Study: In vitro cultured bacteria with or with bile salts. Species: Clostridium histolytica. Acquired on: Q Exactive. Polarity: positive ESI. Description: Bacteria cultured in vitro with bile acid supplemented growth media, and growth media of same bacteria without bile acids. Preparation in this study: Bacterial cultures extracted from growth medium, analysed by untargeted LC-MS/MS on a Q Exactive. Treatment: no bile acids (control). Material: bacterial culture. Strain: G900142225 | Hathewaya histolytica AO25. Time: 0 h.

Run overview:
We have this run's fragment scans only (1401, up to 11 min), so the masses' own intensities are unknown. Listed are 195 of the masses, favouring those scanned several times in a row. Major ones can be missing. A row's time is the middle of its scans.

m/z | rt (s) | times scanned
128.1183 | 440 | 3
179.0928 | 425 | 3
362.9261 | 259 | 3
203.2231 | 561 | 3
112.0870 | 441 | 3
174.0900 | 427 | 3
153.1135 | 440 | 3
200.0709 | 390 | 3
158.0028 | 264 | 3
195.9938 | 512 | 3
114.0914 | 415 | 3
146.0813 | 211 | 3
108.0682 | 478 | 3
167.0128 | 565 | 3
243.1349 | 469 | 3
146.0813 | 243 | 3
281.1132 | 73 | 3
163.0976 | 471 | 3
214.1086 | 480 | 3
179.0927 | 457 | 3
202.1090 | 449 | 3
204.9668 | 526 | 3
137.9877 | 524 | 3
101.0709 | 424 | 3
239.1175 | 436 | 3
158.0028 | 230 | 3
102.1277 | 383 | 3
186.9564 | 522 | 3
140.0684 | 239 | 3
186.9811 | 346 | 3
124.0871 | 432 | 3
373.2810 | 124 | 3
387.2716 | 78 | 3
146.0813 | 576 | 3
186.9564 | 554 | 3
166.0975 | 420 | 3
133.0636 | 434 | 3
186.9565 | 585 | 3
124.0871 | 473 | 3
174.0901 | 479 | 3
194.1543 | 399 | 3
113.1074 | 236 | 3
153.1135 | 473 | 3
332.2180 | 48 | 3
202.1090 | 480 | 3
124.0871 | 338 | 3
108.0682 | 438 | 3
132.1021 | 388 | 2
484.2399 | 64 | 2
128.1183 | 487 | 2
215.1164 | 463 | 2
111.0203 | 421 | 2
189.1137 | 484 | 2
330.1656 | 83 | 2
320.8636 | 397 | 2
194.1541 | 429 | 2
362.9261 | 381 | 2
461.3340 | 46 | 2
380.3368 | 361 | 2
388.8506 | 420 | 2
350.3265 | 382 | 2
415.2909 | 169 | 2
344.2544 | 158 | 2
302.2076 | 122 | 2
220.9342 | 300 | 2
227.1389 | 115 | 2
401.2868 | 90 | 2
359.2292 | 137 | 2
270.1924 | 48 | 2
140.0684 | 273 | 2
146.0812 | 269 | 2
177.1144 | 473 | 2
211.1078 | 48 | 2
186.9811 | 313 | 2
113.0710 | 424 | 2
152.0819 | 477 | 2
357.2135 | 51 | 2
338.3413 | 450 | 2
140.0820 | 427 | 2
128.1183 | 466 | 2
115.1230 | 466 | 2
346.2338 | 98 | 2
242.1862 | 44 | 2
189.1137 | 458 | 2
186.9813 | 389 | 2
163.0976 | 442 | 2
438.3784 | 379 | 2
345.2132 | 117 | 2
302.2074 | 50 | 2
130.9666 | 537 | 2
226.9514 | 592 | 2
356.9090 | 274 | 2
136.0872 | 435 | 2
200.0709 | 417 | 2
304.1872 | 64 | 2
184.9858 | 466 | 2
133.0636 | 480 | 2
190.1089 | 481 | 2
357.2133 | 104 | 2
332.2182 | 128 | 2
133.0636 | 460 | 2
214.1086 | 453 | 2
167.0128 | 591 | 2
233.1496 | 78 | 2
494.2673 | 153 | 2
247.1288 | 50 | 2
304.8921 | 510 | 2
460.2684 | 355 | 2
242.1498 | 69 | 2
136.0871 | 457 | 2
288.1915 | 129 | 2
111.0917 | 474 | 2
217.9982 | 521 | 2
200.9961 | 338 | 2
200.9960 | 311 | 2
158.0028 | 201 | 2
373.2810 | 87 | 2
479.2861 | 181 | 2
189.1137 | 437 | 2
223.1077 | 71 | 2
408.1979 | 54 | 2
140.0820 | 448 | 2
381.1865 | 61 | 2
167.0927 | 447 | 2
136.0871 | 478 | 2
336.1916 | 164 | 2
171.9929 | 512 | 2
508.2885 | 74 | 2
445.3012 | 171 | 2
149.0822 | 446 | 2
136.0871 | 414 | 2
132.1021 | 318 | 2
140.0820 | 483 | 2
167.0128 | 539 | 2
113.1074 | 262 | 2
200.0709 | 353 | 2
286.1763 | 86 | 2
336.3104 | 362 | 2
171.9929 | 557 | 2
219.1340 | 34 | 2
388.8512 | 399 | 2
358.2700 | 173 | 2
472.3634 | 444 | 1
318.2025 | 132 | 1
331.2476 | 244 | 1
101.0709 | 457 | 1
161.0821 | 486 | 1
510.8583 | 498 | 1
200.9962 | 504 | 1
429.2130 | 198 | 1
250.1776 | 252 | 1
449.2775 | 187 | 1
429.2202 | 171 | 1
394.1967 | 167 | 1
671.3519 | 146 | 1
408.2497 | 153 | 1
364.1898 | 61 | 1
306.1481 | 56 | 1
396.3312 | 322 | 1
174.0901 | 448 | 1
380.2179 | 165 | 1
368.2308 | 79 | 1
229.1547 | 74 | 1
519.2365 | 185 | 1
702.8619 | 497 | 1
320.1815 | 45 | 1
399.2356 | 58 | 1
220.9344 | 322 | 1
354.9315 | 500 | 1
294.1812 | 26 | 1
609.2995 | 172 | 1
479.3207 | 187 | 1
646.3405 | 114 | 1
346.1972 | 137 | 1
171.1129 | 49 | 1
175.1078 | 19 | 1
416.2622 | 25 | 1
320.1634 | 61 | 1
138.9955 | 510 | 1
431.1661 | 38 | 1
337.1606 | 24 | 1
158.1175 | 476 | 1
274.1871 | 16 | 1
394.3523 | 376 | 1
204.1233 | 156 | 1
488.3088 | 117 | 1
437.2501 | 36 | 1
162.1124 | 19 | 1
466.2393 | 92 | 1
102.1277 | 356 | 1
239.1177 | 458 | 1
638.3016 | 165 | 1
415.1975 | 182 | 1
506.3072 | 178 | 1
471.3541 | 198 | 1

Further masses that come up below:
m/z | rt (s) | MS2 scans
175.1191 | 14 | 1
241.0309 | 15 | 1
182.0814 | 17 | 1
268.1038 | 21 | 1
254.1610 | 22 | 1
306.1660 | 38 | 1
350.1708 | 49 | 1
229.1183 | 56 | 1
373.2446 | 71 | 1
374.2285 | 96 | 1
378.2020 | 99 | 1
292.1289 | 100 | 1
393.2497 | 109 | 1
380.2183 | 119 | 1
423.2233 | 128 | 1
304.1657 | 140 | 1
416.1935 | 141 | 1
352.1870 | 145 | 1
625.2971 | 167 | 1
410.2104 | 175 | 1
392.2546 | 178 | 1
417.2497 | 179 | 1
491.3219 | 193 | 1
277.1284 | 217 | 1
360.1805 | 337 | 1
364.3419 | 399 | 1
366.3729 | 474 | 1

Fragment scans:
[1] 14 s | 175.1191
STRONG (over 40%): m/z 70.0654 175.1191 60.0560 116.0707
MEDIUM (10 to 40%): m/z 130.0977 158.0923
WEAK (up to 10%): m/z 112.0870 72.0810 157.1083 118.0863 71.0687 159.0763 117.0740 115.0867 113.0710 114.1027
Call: [M+H]+ of Arginine (C6H14N4O2); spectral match. N=C(N)NCCCC(N)C(=O)O.
Fragment ions:
m/z 70.0654 C4H8N+
m/z 72.0810 C4H10N+
m/z 112.0870 C5H10N3+ (loss of CH5NO2)
m/z 113.0710 C5H9N2O+ (loss of CH6N2O)
m/z 114.1027 C5H12N3+ (loss of CH3NO2)
m/z 115.0867 C5H11N2O+ (loss of CH4N2O)
m/z 116.0707 C5H10NO2+ (piece *CCCC(N)C(=O)O)
m/z 130.0977 C5H12N3O+ (loss of CH3NO)
m/z 157.1083 C6H13N4O+ (loss of H2O)
m/z 158.0923 C6H12N3O2+ (loss of NH3)
m/z 175.1191 C6H15N4O2+ precursor

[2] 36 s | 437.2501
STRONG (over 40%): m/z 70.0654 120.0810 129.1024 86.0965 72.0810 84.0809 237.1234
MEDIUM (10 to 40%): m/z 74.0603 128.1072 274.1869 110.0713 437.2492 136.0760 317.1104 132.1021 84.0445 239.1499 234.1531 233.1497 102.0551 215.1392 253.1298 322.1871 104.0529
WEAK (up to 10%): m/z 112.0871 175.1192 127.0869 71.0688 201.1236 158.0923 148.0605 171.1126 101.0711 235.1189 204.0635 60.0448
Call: [M+H]+ of C20H32N6O5; a weak lead is Val-Arg-Tyr, CC(C)C(N)C(=O)NC(CCCN=C(N)N)C(=O)NC(Cc1ccc(O)cc1)C(=O)O or something close to it.
Fragment ions:
m/z 60.0448 C2H6NO+
m/z 70.0654 C4H8N+
m/z 72.0810 C4H10N+
m/z 74.0603 C3H8NO+
m/z 84.0445 C4H6NO+
m/z 84.0809 C5H10N+
m/z 86.0965 C5H12N+
m/z 101.0711 C4H9N2O+
m/z 102.0551 C4H8NO2+
m/z 110.0713 C5H8N3+
m/z 112.0871 C5H10N3+
m/z 120.0810 C8H10N+
m/z 127.0869 C6H11N2O+
m/z 128.1072 C7H14NO+
m/z 129.1024 C6H13N2O+
m/z 132.1021 C6H14NO2+
m/z 136.0760 C8H10NO+
m/z 148.0605 C5H10NO4+
m/z 158.0923 C6H12N3O2+
m/z 171.1126 C8H15N2O2+
m/z 175.1192 C6H15N4O2+
m/z 201.1236 C9H17N2O3+
m/z 215.1392 C10H19N2O3+
m/z 233.1497 C10H21N2O4+
m/z 235.1189 C11H15N4O2+
m/z 237.1234 C12H17N2O3+
m/z 239.1499 C11H19N4O2+
m/z 253.1298 C11H17N4O3+
m/z 274.1869 C11H24N5O3+
m/z 322.1871 C15H24N5O3+
m/z 437.2492 C20H33N6O5+ precursor
Possible structures for C20H32N6O5 [M+H]+ (probability):
0.38 Val-Arg-Tyr, CC(C)C(N)C(=O)NC(CCCN=C(N)N)C(=O)NC(Cc1ccc(O)cc1)C(=O)O
0.62 other

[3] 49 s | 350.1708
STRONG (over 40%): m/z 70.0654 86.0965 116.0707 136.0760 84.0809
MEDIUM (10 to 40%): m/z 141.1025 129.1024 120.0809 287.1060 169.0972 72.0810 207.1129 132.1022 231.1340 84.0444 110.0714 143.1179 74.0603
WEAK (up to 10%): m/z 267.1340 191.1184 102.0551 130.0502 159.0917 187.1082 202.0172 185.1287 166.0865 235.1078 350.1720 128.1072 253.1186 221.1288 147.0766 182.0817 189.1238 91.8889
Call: [M+H]+ of C17H23N3O5; a weak lead is Ala-Tyr-Pro, CC(N)C(=O)NC(Cc1ccc(O)cc1)C(=O)N1CCCC1C(=O)O or something close to it.
Fragment ions:
m/z 70.0654 C4H8N+
m/z 72.0810 C4H10N+
m/z 74.0603 C3H8NO+
m/z 84.0444 C4H6NO+
m/z 84.0809 C5H10N+
m/z 86.0965 C5H12N+
m/z 102.0551 C4H8NO2+
m/z 110.0714 C5H8N3+
m/z 116.0707 C5H10NO2+
m/z 120.0809 C8H10N+
m/z 128.1072 C7H14NO+
m/z 129.1024 C6H13N2O+
m/z 130.0502 C5H8NO3+
m/z 132.1022 C6H14NO2+
m/z 136.0760 C8H10NO+
m/z 141.1025 C7H13N2O+
m/z 143.1179 C7H15N2O+
m/z 147.0766 C5H11N2O3+
m/z 159.0917 C10H11N2+
m/z 166.0865 C9H12NO2+
m/z 169.0972 C8H13N2O2+
m/z 182.0817 C9H12NO3+
m/z 185.1287 C9H17N2O2+
m/z 187.1082 C8H15N2O3+
m/z 189.1238 C8H17N2O3+
m/z 191.1184 C11H15N2O+
m/z 207.1129 C11H15N2O2+
m/z 221.1288 C12H17N2O2+
m/z 231.1340 C10H19N2O4+
m/z 235.1078 C12H15N2O3+
m/z 253.1186 C12H17N2O4+ (loss of C5H7NO)
m/z 267.1340 C13H19N2O4+ (loss of C4H5NO)
m/z 350.1720 C17H24N3O5+ precursor
Possible structures for C17H23N3O5 [M+H]+ (probability):
0.11 Ala-Tyr-Pro, CC(N)C(=O)NC(Cc1ccc(O)cc1)C(=O)N1CCCC1C(=O)O
0.09 Tyr-Ala-Pro, CC(NC(=O)C(N)Cc1ccc(O)cc1)C(=O)N1CCCC1C(=O)O
0.80 other

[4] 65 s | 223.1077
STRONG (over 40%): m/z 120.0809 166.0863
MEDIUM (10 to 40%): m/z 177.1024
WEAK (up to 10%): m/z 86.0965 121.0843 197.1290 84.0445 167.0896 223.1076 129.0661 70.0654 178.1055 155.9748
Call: [M+H]+, C11H14N2O3, NCC(=O)NC(Cc1ccccc1)C(=O)O, Glycyl-L-phenylalanine [level 2].
Fragment ions:
m/z 120.0809 C8H10N+ phenylalanine immonium
m/z 166.0863 C9H12NO2+ (piece *NC(Cc1ccccc1)C(=O)O)
m/z 177.1024 C10H13N2O+ (loss of CH2O2)
m/z 223.1076 C11H15N2O3+ precursor

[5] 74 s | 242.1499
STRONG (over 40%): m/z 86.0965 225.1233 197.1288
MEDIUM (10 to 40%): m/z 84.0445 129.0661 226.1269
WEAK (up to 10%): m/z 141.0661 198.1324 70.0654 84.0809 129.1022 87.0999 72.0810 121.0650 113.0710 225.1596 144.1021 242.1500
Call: [M+H]+ of C11H19N3O3; a weak lead is CC(C)CC1NC(=O)C(CCC(N)=O)NC1=O or something close to it.
Fragment ions:
m/z 70.0654 C4H8N+
m/z 84.0445 C4H6NO+
m/z 84.0809 C5H10N+
m/z 86.0965 C5H12N+
m/z 129.0661 C5H9N2O2+
m/z 129.1022 C6H13N2O+
m/z 141.0661 C6H9N2O2+
m/z 197.1288 C10H17N2O2+ (loss of CH3NO)
m/z 225.1233 C11H17N2O3+ (loss of NH3)
m/z 242.1500 C11H20N3O3+ precursor

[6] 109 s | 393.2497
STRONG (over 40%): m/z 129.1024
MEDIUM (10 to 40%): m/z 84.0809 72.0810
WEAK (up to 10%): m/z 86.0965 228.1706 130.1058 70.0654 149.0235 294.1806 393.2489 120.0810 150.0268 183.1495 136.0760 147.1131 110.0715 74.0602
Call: [M+H]+ of C20H32N4O4; a weak lead is Val-Lys-Phe, CC(C)C(N)C(=O)NC(CCCCN)C(=O)NC(Cc1ccccc1)C(=O)O or something close to it.
Fragment ions:
m/z 70.0654 C4H8N+
m/z 72.0810 C4H10N+
m/z 84.0809 C5H10N+
m/z 86.0965 C5H12N+
m/z 129.1024 C6H13N2O+
m/z 149.0235 C8H5O3+
m/z 228.1706 C11H22N3O2+
m/z 294.1806 C15H24N3O3+ (loss of C5H9NO)
m/z 393.2489 C20H33N4O4+ precursor

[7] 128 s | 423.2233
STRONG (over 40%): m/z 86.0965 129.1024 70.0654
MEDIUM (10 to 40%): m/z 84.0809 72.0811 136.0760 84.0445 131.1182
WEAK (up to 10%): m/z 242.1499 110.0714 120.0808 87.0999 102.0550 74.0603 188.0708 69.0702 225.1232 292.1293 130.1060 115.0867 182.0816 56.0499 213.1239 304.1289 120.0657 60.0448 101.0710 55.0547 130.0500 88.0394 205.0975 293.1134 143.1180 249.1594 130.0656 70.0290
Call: [M+H]+ of C20H30N4O6; a weak lead is Ile-Gln-Tyr, CCC(C)C(N)C(=O)NC(CCC(N)=O)C(=O)NC(Cc1ccc(O)cc1)C(=O)O or something close to it.
Fragment ions:
m/z 69.0702 C5H9+
m/z 70.0654 C4H8N+
m/z 72.0811 C4H10N+
m/z 74.0603 C3H8NO+
m/z 84.0445 C4H6NO+
m/z 84.0809 C5H10N+
m/z 86.0965 C5H12N+
m/z 102.0550 C4H8NO2+
m/z 110.0714 C5H8N3+
m/z 120.0808 C8H10N+
m/z 129.1024 C6H13N2O+
m/z 131.1182 C6H15N2O+
m/z 136.0760 C8H10NO+
m/z 188.0708 C11H10NO2+
m/z 225.1232 C11H17N2O3+
m/z 242.1499 C11H20N3O3+
Possible structures for C20H30N4O6 [M+H]+ (probability):
0.22 Ile-Gln-Tyr, CCC(C)C(N)C(=O)NC(CCC(N)=O)C(=O)NC(Cc1ccc(O)cc1)C(=O)O
0.04 Leu-Gln-Tyr, CC(C)CC(N)C(=O)NC(CCC(N)=O)C(=O)NC(Cc1ccc(O)cc1)C(=O)O
0.74 other

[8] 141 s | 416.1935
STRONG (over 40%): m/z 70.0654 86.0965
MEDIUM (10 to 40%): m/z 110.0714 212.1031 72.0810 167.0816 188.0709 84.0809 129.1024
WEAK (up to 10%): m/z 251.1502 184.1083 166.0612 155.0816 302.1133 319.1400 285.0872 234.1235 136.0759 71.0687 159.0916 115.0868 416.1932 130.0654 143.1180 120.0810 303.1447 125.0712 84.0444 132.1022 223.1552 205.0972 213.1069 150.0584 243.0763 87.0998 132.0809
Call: [M+H]+ of C20H25N5O5; a weak lead is NC(=O)CC(NC(=O)C1CCCN1)C(=O)NC(Cc1c[nH]c2ccccc12)C(=O)O or something close to it.
Fragment ions:
m/z 70.0654 C4H8N+
m/z 72.0810 C4H10N+
m/z 84.0809 C5H10N+
m/z 86.0965 C5H12N+
m/z 110.0714 C5H8N3+
m/z 115.0868 C5H11N2O+
m/z 120.0810 C8H10N+
m/z 129.1024 C6H13N2O+
m/z 130.0654 C9H8N+
m/z 136.0759 C8H10NO+
m/z 143.1180 C7H15N2O+
m/z 155.0816 C7H11N2O2+
m/z 159.0916 C10H11N2+
m/z 166.0612 C7H8N3O2+
m/z 167.0816 C8H11N2O2+
m/z 184.1083 C8H14N3O2+
m/z 188.0709 C11H10NO2+
m/z 212.1031 C9H14N3O3+
m/z 234.1235 C12H16N3O2+
m/z 251.1502 C12H19N4O2+
m/z 285.0872 C15H13N2O4+
m/z 302.1133 C15H16N3O4+
m/z 303.1447 C15H19N4O3+
m/z 319.1400 C15H19N4O4+ (loss of C5H7NO)
m/z 416.1932 C20H26N5O5+ precursor

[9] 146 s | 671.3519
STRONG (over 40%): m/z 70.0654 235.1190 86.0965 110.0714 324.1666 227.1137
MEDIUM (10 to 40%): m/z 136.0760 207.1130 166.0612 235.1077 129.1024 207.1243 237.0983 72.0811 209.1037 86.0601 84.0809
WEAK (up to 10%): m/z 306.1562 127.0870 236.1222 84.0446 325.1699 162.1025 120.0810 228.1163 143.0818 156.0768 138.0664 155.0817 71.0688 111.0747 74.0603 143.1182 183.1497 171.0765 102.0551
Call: [M+H]+ of C32H46N8O8; a weak lead is Tyr-Ala-Leu-Pro-His-Ala, CC(C)CC(NC(=O)C(C)NC(=O)C(N)Cc1ccc(O)cc1)C(=O)N1CCCC1C(=O)NC(Cc1cnc[nH]1)C(=O)NC(C)C(=O)O or something close to it.
Fragment ions:
m/z 70.0654 C4H8N+
m/z 72.0811 C4H10N+
m/z 74.0603 C3H8NO+
m/z 84.0446 C4H6NO+
m/z 84.0809 C5H10N+
m/z 86.0601 C4H8NO+
m/z 86.0965 C5H12N+
m/z 110.0714 C5H8N3+
m/z 120.0810 C8H10N+
m/z 127.0870 C6H11N2O+
m/z 129.1024 C6H13N2O+
m/z 136.0760 C8H10NO+
m/z 138.0664 C6H8N3O+
m/z 143.0818 C6H11N2O2+
m/z 155.0817 C7H11N2O2+
m/z 156.0768 C6H10N3O2+
m/z 162.1025 C9H12N3+
m/z 166.0612 C7H8N3O2+
m/z 207.1130 C11H15N2O2+
m/z 207.1243 C10H15N4O+
m/z 209.1037 C9H13N4O2+
m/z 235.1077 C12H15N2O3+
m/z 235.1190 C11H15N4O2+
m/z 237.0983 C10H13N4O3+
Possible structures for C32H46N8O8 [M+H]+ (probability):
0.24 Tyr-Ala-Leu-Pro-His-Ala, CC(C)CC(NC(=O)C(C)NC(=O)C(N)Cc1ccc(O)cc1)C(=O)N1CCCC1C(=O)NC(Cc1cnc[nH]1)C(=O)NC(C)C(=O)O
0.76 other

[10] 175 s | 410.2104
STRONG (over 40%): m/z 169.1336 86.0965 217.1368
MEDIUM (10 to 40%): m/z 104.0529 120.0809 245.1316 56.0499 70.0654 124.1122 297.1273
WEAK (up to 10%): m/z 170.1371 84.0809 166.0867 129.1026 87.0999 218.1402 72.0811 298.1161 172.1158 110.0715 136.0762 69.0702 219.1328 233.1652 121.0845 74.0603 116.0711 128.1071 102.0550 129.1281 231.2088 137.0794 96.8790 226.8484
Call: [M+H]+ of C20H31N3O4S; a weak lead is Ile-Met-Phe, CCC(C)C(N)C(=O)NC(CCSC)C(=O)NC(Cc1ccccc1)C(=O)O or something close to it. Class: Polypeptides.
Fragment ions:
m/z 56.0499 C3H6N+
m/z 70.0654 C4H8N+
m/z 72.0811 C4H10N+
m/z 84.0809 C5H10N+
m/z 86.0965 C5H12N+
m/z 104.0529 C4H10NS+
m/z 110.0715 C5H8N3+
m/z 120.0809 C8H10N+
m/z 124.1122 C8H14N+
m/z 129.1026 C6H13N2O+
m/z 166.0867 C9H12NO2+
m/z 169.1336 C9H17N2O+
m/z 172.1158 C9H18NS+
m/z 217.1368 C10H21N2OS+
m/z 245.1316 C11H21N2O2S+
m/z 297.1273 C14H21N2O3S+
Possible structures for C20H31N3O4S [M+H]+ (probability):
0.13 Ile-Met-Phe, CCC(C)C(N)C(=O)NC(CCSC)C(=O)NC(Cc1ccccc1)C(=O)O
0.07 Leu-Met-Phe, CSCCC(NC(=O)C(N)CC(C)C)C(=O)NC(Cc1ccccc1)C(=O)O
0.80 other

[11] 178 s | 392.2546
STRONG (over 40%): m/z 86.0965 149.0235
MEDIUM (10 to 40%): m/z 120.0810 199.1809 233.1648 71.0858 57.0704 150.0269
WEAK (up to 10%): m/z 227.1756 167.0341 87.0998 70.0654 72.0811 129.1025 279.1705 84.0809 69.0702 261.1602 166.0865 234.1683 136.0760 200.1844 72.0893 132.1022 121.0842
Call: [M+H]+ of C21H33N3O4; a weak lead is Leu-Leu-Phe, CC(C)CC(N)C(=O)NC(CC(C)C)C(=O)NC(Cc1ccccc1)C(=O)O or something close to it. Class: Polypeptides.
Fragment ions:
m/z 57.0704 C4H9+
m/z 70.0654 C4H8N+
m/z 71.0858 C5H11+
m/z 72.0811 C4H10N+
m/z 84.0809 C5H10N+
m/z 86.0965 C5H12N+
m/z 120.0810 C8H10N+
m/z 129.1025 C6H13N2O+
m/z 149.0235 C8H5O3+
m/z 167.0341 C8H7O4+
m/z 199.1809 C11H23N2O+
m/z 227.1756 C12H23N2O2+
m/z 233.1648 C14H21N2O+
m/z 279.1705 C15H23N2O3+
Possible structures for C21H33N3O4 [M+H]+ (probability):
0.23 Leu-Leu-Phe, CC(C)CC(N)C(=O)NC(CC(C)C)C(=O)NC(Cc1ccccc1)C(=O)O
0.10 Leu-Ile-Phe, CCC(C)C(NC(=O)C(N)CC(C)C)C(=O)NC(Cc1ccccc1)C(=O)O
0.06 Ile-Leu-Phe, CCC(C)C(N)C(=O)NC(CC(C)C)C(=O)NC(Cc1ccccc1)C(=O)O
0.06 Ile-Ile-Phe, CCC(C)C(N)C(=O)NC(C(=O)NC(Cc1ccccc1)C(=O)O)C(C)CC
0.55 other

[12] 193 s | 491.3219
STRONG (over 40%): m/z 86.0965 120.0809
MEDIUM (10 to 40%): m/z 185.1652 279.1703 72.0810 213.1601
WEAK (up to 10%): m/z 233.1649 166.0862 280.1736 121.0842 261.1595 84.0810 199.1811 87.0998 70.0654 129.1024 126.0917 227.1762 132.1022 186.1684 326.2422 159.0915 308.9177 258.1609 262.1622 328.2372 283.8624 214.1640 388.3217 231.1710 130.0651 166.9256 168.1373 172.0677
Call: [M+H]+ of C26H42N4O5; a weak lead is CC(C)CC(N)C(=O)NC(CC(C)C)C(=O)NC(C(=O)NC(Cc1ccccc1)C(=O)O)C(C)C or something close to it. Class: Polypeptides.
Fragment ions:
m/z 72.0810 C4H10N+
m/z 84.0810 C5H10N+
m/z 86.0965 C5H12N+
m/z 120.0809 C8H10N+
m/z 166.0862 C9H12NO2+
m/z 185.1652 C10H21N2O+
m/z 213.1601 C11H21N2O2+
m/z 233.1649 C14H21N2O+
m/z 261.1595 C15H21N2O2+
m/z 279.1703 C15H23N2O3+

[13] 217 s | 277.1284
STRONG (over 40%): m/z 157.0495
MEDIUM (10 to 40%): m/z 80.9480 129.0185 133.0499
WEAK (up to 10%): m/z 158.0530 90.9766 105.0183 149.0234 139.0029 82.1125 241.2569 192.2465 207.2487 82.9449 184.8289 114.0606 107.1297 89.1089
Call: Likely Triethyl citrate, CCOC(=O)CC(O)(CC(=O)OCC)C(=O)OCC (C12H20O7, [M+H]+).
Fragment ions:
m/z 105.0183 C3H5O4+
m/z 129.0185 C5H5O4+
m/z 133.0499 C5H9O4+
m/z 149.0234 C8H5O3+
m/z 157.0495 C7H9O4+
Possible structures for C12H20O7 [M+H]+ (probability):
0.84 Triethyl citrate, CCOC(=O)CC(O)(CC(=O)OCC)C(=O)OCC
0.16 other

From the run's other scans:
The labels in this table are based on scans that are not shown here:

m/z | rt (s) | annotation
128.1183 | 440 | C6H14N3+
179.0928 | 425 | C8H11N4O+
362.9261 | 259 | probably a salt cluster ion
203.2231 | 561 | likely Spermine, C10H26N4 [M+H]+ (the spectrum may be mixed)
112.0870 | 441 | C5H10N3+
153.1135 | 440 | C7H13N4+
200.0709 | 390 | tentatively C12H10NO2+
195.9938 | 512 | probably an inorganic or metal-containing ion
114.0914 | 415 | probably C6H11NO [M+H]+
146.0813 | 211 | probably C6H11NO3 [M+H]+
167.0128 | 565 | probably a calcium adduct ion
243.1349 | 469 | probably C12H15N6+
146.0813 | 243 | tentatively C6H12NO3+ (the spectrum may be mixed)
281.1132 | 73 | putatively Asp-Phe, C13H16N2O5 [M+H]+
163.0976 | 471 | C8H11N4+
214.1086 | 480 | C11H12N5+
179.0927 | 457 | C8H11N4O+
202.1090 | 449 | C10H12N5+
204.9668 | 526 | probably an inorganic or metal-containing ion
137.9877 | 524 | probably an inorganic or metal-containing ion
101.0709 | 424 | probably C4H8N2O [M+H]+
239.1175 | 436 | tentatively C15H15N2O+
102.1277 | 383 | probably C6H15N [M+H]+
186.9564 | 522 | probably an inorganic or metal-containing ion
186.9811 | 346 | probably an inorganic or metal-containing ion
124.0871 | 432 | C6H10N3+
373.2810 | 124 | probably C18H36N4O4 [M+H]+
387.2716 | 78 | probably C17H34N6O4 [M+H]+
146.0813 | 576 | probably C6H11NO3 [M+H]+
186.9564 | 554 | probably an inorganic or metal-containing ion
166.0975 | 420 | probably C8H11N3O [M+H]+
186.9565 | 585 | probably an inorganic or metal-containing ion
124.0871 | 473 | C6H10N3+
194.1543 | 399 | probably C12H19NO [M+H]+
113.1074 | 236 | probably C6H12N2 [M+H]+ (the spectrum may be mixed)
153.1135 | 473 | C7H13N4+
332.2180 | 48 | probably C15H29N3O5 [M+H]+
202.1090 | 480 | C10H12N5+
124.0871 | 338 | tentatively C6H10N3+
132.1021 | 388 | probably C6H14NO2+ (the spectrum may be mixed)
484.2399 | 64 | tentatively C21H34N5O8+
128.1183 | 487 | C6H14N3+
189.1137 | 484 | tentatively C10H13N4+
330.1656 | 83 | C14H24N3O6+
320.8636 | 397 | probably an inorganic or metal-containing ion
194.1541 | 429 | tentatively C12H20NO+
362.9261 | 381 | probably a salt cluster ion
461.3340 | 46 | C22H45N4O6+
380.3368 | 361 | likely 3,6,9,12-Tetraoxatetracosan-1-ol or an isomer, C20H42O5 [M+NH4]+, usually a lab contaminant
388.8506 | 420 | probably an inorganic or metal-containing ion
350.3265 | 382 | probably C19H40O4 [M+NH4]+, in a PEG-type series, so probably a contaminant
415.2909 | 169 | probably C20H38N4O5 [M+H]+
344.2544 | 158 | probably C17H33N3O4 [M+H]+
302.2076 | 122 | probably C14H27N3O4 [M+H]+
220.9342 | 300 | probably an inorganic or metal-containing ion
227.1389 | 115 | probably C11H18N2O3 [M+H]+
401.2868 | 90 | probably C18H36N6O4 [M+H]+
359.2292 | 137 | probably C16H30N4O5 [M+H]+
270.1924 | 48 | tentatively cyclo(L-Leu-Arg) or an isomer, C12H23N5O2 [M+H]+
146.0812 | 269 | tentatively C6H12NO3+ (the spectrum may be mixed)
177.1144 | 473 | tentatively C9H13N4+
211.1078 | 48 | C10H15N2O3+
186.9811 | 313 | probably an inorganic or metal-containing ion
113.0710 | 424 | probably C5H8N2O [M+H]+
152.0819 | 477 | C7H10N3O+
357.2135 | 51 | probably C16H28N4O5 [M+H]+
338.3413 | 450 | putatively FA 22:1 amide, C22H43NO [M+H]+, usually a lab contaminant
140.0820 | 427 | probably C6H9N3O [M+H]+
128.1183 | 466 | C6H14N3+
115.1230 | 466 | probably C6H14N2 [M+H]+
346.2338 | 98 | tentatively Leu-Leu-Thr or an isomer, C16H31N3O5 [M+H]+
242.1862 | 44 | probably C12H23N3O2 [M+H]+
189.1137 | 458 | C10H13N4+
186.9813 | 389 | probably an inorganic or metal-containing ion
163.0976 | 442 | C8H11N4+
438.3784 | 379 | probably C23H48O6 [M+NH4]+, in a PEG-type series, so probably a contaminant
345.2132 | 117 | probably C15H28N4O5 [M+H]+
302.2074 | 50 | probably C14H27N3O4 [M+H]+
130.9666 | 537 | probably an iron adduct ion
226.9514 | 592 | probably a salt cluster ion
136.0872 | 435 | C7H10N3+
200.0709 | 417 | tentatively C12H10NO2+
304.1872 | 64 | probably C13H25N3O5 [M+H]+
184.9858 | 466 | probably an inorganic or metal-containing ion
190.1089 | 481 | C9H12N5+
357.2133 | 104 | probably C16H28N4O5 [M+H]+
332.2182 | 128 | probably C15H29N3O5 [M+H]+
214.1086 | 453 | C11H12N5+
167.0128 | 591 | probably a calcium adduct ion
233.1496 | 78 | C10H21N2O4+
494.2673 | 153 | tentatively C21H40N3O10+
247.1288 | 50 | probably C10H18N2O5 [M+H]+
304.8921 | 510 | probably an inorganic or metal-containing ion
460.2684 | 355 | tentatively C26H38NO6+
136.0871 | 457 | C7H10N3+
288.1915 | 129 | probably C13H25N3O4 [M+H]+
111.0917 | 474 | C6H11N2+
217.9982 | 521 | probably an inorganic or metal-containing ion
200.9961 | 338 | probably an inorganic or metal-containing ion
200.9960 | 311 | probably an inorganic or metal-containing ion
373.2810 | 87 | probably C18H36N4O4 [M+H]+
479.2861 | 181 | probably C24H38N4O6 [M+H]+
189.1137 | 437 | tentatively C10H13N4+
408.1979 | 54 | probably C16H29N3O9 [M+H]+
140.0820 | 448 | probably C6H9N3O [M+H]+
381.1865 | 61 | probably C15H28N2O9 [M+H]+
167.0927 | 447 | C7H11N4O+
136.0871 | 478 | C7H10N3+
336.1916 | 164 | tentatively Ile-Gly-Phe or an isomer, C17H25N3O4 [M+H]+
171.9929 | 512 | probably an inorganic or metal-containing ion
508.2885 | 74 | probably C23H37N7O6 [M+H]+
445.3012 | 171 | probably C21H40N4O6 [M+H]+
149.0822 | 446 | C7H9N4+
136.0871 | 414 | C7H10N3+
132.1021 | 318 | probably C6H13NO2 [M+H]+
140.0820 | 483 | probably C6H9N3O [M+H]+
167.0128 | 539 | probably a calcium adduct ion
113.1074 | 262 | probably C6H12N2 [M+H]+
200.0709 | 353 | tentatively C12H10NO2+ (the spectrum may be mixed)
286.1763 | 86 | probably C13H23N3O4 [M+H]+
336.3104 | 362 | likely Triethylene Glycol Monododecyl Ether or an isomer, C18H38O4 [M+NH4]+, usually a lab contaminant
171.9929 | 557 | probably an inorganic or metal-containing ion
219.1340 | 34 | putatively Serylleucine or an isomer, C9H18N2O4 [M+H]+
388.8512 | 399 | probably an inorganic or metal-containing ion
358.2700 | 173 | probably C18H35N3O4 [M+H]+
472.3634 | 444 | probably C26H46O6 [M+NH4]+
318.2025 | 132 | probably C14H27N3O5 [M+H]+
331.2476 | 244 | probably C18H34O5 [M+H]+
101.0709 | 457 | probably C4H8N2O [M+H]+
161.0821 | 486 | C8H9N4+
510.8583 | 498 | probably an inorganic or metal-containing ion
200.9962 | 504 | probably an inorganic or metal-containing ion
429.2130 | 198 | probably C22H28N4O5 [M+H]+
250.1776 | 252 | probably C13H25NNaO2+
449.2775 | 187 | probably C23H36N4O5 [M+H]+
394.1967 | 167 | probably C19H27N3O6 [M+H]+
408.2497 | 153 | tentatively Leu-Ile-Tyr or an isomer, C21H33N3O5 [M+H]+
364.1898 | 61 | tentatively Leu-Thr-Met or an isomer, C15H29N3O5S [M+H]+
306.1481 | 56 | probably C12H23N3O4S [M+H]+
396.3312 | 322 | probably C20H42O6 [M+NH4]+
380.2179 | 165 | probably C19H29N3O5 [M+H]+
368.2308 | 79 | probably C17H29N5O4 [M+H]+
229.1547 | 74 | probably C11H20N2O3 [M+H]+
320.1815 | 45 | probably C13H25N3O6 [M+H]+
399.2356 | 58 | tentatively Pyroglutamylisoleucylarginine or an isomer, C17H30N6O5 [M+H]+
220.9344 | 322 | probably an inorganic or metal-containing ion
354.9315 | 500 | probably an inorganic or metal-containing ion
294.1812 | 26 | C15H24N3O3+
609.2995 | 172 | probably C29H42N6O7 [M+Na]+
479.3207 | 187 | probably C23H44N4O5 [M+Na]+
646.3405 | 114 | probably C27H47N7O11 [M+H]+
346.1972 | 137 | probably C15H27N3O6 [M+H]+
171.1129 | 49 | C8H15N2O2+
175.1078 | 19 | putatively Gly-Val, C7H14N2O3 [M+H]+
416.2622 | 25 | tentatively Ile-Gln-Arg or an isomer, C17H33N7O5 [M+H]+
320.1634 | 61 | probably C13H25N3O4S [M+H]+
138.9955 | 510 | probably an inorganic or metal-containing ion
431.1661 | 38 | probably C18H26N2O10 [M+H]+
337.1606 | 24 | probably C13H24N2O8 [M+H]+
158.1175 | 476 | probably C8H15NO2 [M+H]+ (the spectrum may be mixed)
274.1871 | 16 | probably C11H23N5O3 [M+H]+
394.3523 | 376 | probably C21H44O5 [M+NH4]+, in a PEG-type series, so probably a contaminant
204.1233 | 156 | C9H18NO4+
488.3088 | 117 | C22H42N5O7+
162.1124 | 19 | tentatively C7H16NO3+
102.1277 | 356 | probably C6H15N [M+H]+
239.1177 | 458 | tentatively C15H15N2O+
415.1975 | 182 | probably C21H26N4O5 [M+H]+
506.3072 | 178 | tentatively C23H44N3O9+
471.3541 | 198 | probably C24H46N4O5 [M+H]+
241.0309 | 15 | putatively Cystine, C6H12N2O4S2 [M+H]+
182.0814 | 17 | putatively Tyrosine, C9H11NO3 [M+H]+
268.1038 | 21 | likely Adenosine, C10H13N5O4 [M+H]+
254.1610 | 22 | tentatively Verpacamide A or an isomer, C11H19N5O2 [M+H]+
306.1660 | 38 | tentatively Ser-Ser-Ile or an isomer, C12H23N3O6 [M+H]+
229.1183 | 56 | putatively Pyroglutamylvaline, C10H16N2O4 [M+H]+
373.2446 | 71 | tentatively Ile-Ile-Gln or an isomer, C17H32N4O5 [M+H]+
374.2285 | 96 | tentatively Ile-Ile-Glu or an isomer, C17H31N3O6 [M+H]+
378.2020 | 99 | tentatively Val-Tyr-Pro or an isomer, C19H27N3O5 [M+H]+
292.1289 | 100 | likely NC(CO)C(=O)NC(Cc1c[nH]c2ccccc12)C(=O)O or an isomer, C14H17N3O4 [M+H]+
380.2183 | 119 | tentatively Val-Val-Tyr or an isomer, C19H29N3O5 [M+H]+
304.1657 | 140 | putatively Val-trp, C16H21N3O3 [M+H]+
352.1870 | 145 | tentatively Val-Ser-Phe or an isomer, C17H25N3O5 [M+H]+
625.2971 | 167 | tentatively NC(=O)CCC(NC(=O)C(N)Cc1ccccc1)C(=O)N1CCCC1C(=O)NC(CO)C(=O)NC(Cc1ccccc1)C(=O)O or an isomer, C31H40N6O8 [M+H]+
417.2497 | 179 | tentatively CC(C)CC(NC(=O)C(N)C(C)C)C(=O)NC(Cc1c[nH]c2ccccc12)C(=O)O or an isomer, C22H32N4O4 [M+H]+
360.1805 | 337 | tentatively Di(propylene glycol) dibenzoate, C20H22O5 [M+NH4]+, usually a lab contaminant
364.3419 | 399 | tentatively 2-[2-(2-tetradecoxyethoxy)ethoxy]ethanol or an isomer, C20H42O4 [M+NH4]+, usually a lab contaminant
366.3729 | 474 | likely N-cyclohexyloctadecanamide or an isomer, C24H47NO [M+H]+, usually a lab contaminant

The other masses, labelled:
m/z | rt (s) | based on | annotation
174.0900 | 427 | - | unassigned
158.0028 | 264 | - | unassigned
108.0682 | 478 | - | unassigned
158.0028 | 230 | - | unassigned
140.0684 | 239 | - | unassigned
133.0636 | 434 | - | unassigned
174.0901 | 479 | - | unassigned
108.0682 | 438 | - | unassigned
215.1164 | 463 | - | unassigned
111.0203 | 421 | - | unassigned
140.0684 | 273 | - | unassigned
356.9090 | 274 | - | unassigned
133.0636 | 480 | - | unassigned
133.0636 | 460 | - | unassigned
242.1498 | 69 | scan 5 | tentatively CC(C)CC1NC(=O)C(CCC(N)=O)NC1=O or an isomer, C11H19N3O3 [M+H]+
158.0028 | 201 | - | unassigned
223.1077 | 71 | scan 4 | putatively Glycyl-L-phenylalanine, C11H14N2O3 [M+H]+
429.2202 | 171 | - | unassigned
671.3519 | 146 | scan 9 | tentatively Tyr-Ala-Leu-Pro-His-Ala or an isomer, C32H46N8O8 [M+H]+
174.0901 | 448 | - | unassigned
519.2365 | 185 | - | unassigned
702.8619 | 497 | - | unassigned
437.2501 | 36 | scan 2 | tentatively Val-Arg-Tyr or an isomer, C20H32N6O5 [M+H]+
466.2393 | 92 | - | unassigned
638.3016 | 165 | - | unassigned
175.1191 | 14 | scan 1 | putatively Arginine, C6H14N4O2 [M+H]+
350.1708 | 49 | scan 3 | tentatively Ala-Tyr-Pro or an isomer, C17H23N3O5 [M+H]+
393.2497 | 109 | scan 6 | tentatively Val-Lys-Phe or an isomer, C20H32N4O4 [M+H]+
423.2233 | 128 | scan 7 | tentatively Ile-Gln-Tyr or an isomer, C20H30N4O6 [M+H]+
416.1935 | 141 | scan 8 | tentatively NC(=O)CC(NC(=O)C1CCCN1)C(=O)NC(Cc1c[nH]c2ccccc12)C(=O)O or an isomer, C20H25N5O5 [M+H]+
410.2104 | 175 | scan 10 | tentatively Ile-Met-Phe or an isomer, C20H31N3O4S [M+H]+
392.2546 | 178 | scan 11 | tentatively Leu-Leu-Phe or an isomer, C21H33N3O4 [M+H]+
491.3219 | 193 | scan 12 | tentatively CC(C)CC(N)C(=O)NC(CC(C)C)C(=O)NC(C(=O)NC(Cc1ccccc1)C(=O)O)C(C)C or an isomer, C26H42N4O5 [M+H]+
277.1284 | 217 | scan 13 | likely Triethyl citrate, C12H20O7 [M+H]+, usually a lab contaminant

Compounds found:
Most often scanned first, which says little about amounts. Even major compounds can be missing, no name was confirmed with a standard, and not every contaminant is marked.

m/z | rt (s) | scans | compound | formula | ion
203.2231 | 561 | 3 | likely Spermine (the spectrum may be mixed) | C10H26N4 | [M+H]+
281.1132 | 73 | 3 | putatively Asp-Phe | C13H16N2O5 | [M+H]+
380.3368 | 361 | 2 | likely 3,6,9,12-Tetraoxatetracosan-1-ol or an isomer, usually a lab contaminant | C20H42O5 | [M+NH4]+
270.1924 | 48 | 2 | tentatively cyclo(L-Leu-Arg) or an isomer | C12H23N5O2 | [M+H]+
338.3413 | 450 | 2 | putatively FA 22:1 amide, usually a lab contaminant | C22H43NO | [M+H]+
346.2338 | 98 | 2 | tentatively Leu-Leu-Thr or an isomer | C16H31N3O5 | [M+H]+
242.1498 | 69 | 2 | tentatively CC(C)CC1NC(=O)C(CCC(N)=O)NC1=O or an isomer | C11H19N3O3 | [M+H]+
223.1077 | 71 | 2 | putatively Glycyl-L-phenylalanine | C11H14N2O3 | [M+H]+
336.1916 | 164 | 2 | tentatively Ile-Gly-Phe or an isomer | C17H25N3O4 | [M+H]+
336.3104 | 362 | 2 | likely Triethylene Glycol Monododecyl Ether or an isomer, usually a lab contaminant | C18H38O4 | [M+NH4]+
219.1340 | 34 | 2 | putatively Serylleucine or an isomer | C9H18N2O4 | [M+H]+
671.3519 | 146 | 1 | tentatively Tyr-Ala-Leu-Pro-His-Ala or an isomer | C32H46N8O8 | [M+H]+
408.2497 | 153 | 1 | tentatively Leu-Ile-Tyr or an isomer | C21H33N3O5 | [M+H]+
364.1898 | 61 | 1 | tentatively Leu-Thr-Met or an isomer | C15H29N3O5S | [M+H]+
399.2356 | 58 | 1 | tentatively Pyroglutamylisoleucylarginine or an isomer | C17H30N6O5 | [M+H]+
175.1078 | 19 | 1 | putatively Gly-Val | C7H14N2O3 | [M+H]+
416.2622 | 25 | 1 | tentatively Ile-Gln-Arg or an isomer | C17H33N7O5 | [M+H]+
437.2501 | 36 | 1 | tentatively Val-Arg-Tyr or an isomer | C20H32N6O5 | [M+H]+
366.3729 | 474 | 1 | likely N-cyclohexyloctadecanamide or an isomer, usually a lab contaminant | C24H47NO | [M+H]+
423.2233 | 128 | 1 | tentatively Ile-Gln-Tyr or an isomer | C20H30N4O6 | [M+H]+
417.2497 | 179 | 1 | tentatively CC(C)CC(NC(=O)C(N)C(C)C)C(=O)NC(Cc1c[nH]c2ccccc12)C(=O)O or an isomer | C22H32N4O4 | [M+H]+
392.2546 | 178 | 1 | tentatively Leu-Leu-Phe or an isomer | C21H33N3O4 | [M+H]+
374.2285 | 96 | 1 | tentatively Ile-Ile-Glu or an isomer | C17H31N3O6 | [M+H]+
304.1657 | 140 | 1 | putatively Val-trp | C16H21N3O3 | [M+H]+
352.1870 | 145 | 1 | tentatively Val-Ser-Phe or an isomer | C17H25N3O5 | [M+H]+
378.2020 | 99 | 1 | tentatively Val-Tyr-Pro or an isomer | C19H27N3O5 | [M+H]+
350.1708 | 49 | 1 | tentatively Ala-Tyr-Pro or an isomer | C17H23N3O5 | [M+H]+
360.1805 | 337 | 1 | tentatively Di(propylene glycol) dibenzoate, usually a lab contaminant | C20H22O5 | [M+NH4]+
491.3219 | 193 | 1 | tentatively CC(C)CC(N)C(=O)NC(CC(C)C)C(=O)NC(C(=O)NC(Cc1ccccc1)C(=O)O)C(C)C or an isomer | C26H42N4O5 | [M+H]+
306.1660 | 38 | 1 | tentatively Ser-Ser-Ile or an isomer | C12H23N3O6 | [M+H]+
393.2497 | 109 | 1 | tentatively Val-Lys-Phe or an isomer | C20H32N4O4 | [M+H]+
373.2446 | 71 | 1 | tentatively Ile-Ile-Gln or an isomer | C17H32N4O5 | [M+H]+
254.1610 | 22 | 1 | tentatively Verpacamide A or an isomer | C11H19N5O2 | [M+H]+
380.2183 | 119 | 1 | tentatively Val-Val-Tyr or an isomer | C19H29N3O5 | [M+H]+
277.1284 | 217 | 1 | likely Triethyl citrate, usually a lab contaminant | C12H20O7 | [M+H]+
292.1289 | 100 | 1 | likely NC(CO)C(=O)NC(Cc1c[nH]c2ccccc12)C(=O)O or an isomer | C14H17N3O4 | [M+H]+
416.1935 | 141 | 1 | tentatively NC(=O)CC(NC(=O)C1CCCN1)C(=O)NC(Cc1c[nH]c2ccccc12)C(=O)O or an isomer | C20H25N5O5 | [M+H]+
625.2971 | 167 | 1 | tentatively NC(=O)CCC(NC(=O)C(N)Cc1ccccc1)C(=O)N1CCCC1C(=O)NC(CO)C(=O)NC(Cc1ccccc1)C(=O)O or an isomer | C31H40N6O8 | [M+H]+
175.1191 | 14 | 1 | putatively Arginine | C6H14N4O2 | [M+H]+
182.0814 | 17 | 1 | putatively Tyrosine | C9H11NO3 | [M+H]+
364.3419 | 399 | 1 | tentatively 2-[2-(2-tetradecoxyethoxy)ethoxy]ethanol or an isomer, usually a lab contaminant | C20H42O4 | [M+NH4]+
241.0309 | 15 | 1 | putatively Cystine | C6H12N2O4S2 | [M+H]+
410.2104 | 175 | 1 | tentatively Ile-Met-Phe or an isomer | C20H31N3O4S | [M+H]+
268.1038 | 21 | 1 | likely Adenosine | C10H13N5O4 | [M+H]+
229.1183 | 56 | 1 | putatively Pyroglutamylvaline | C10H16N2O4 | [M+H]+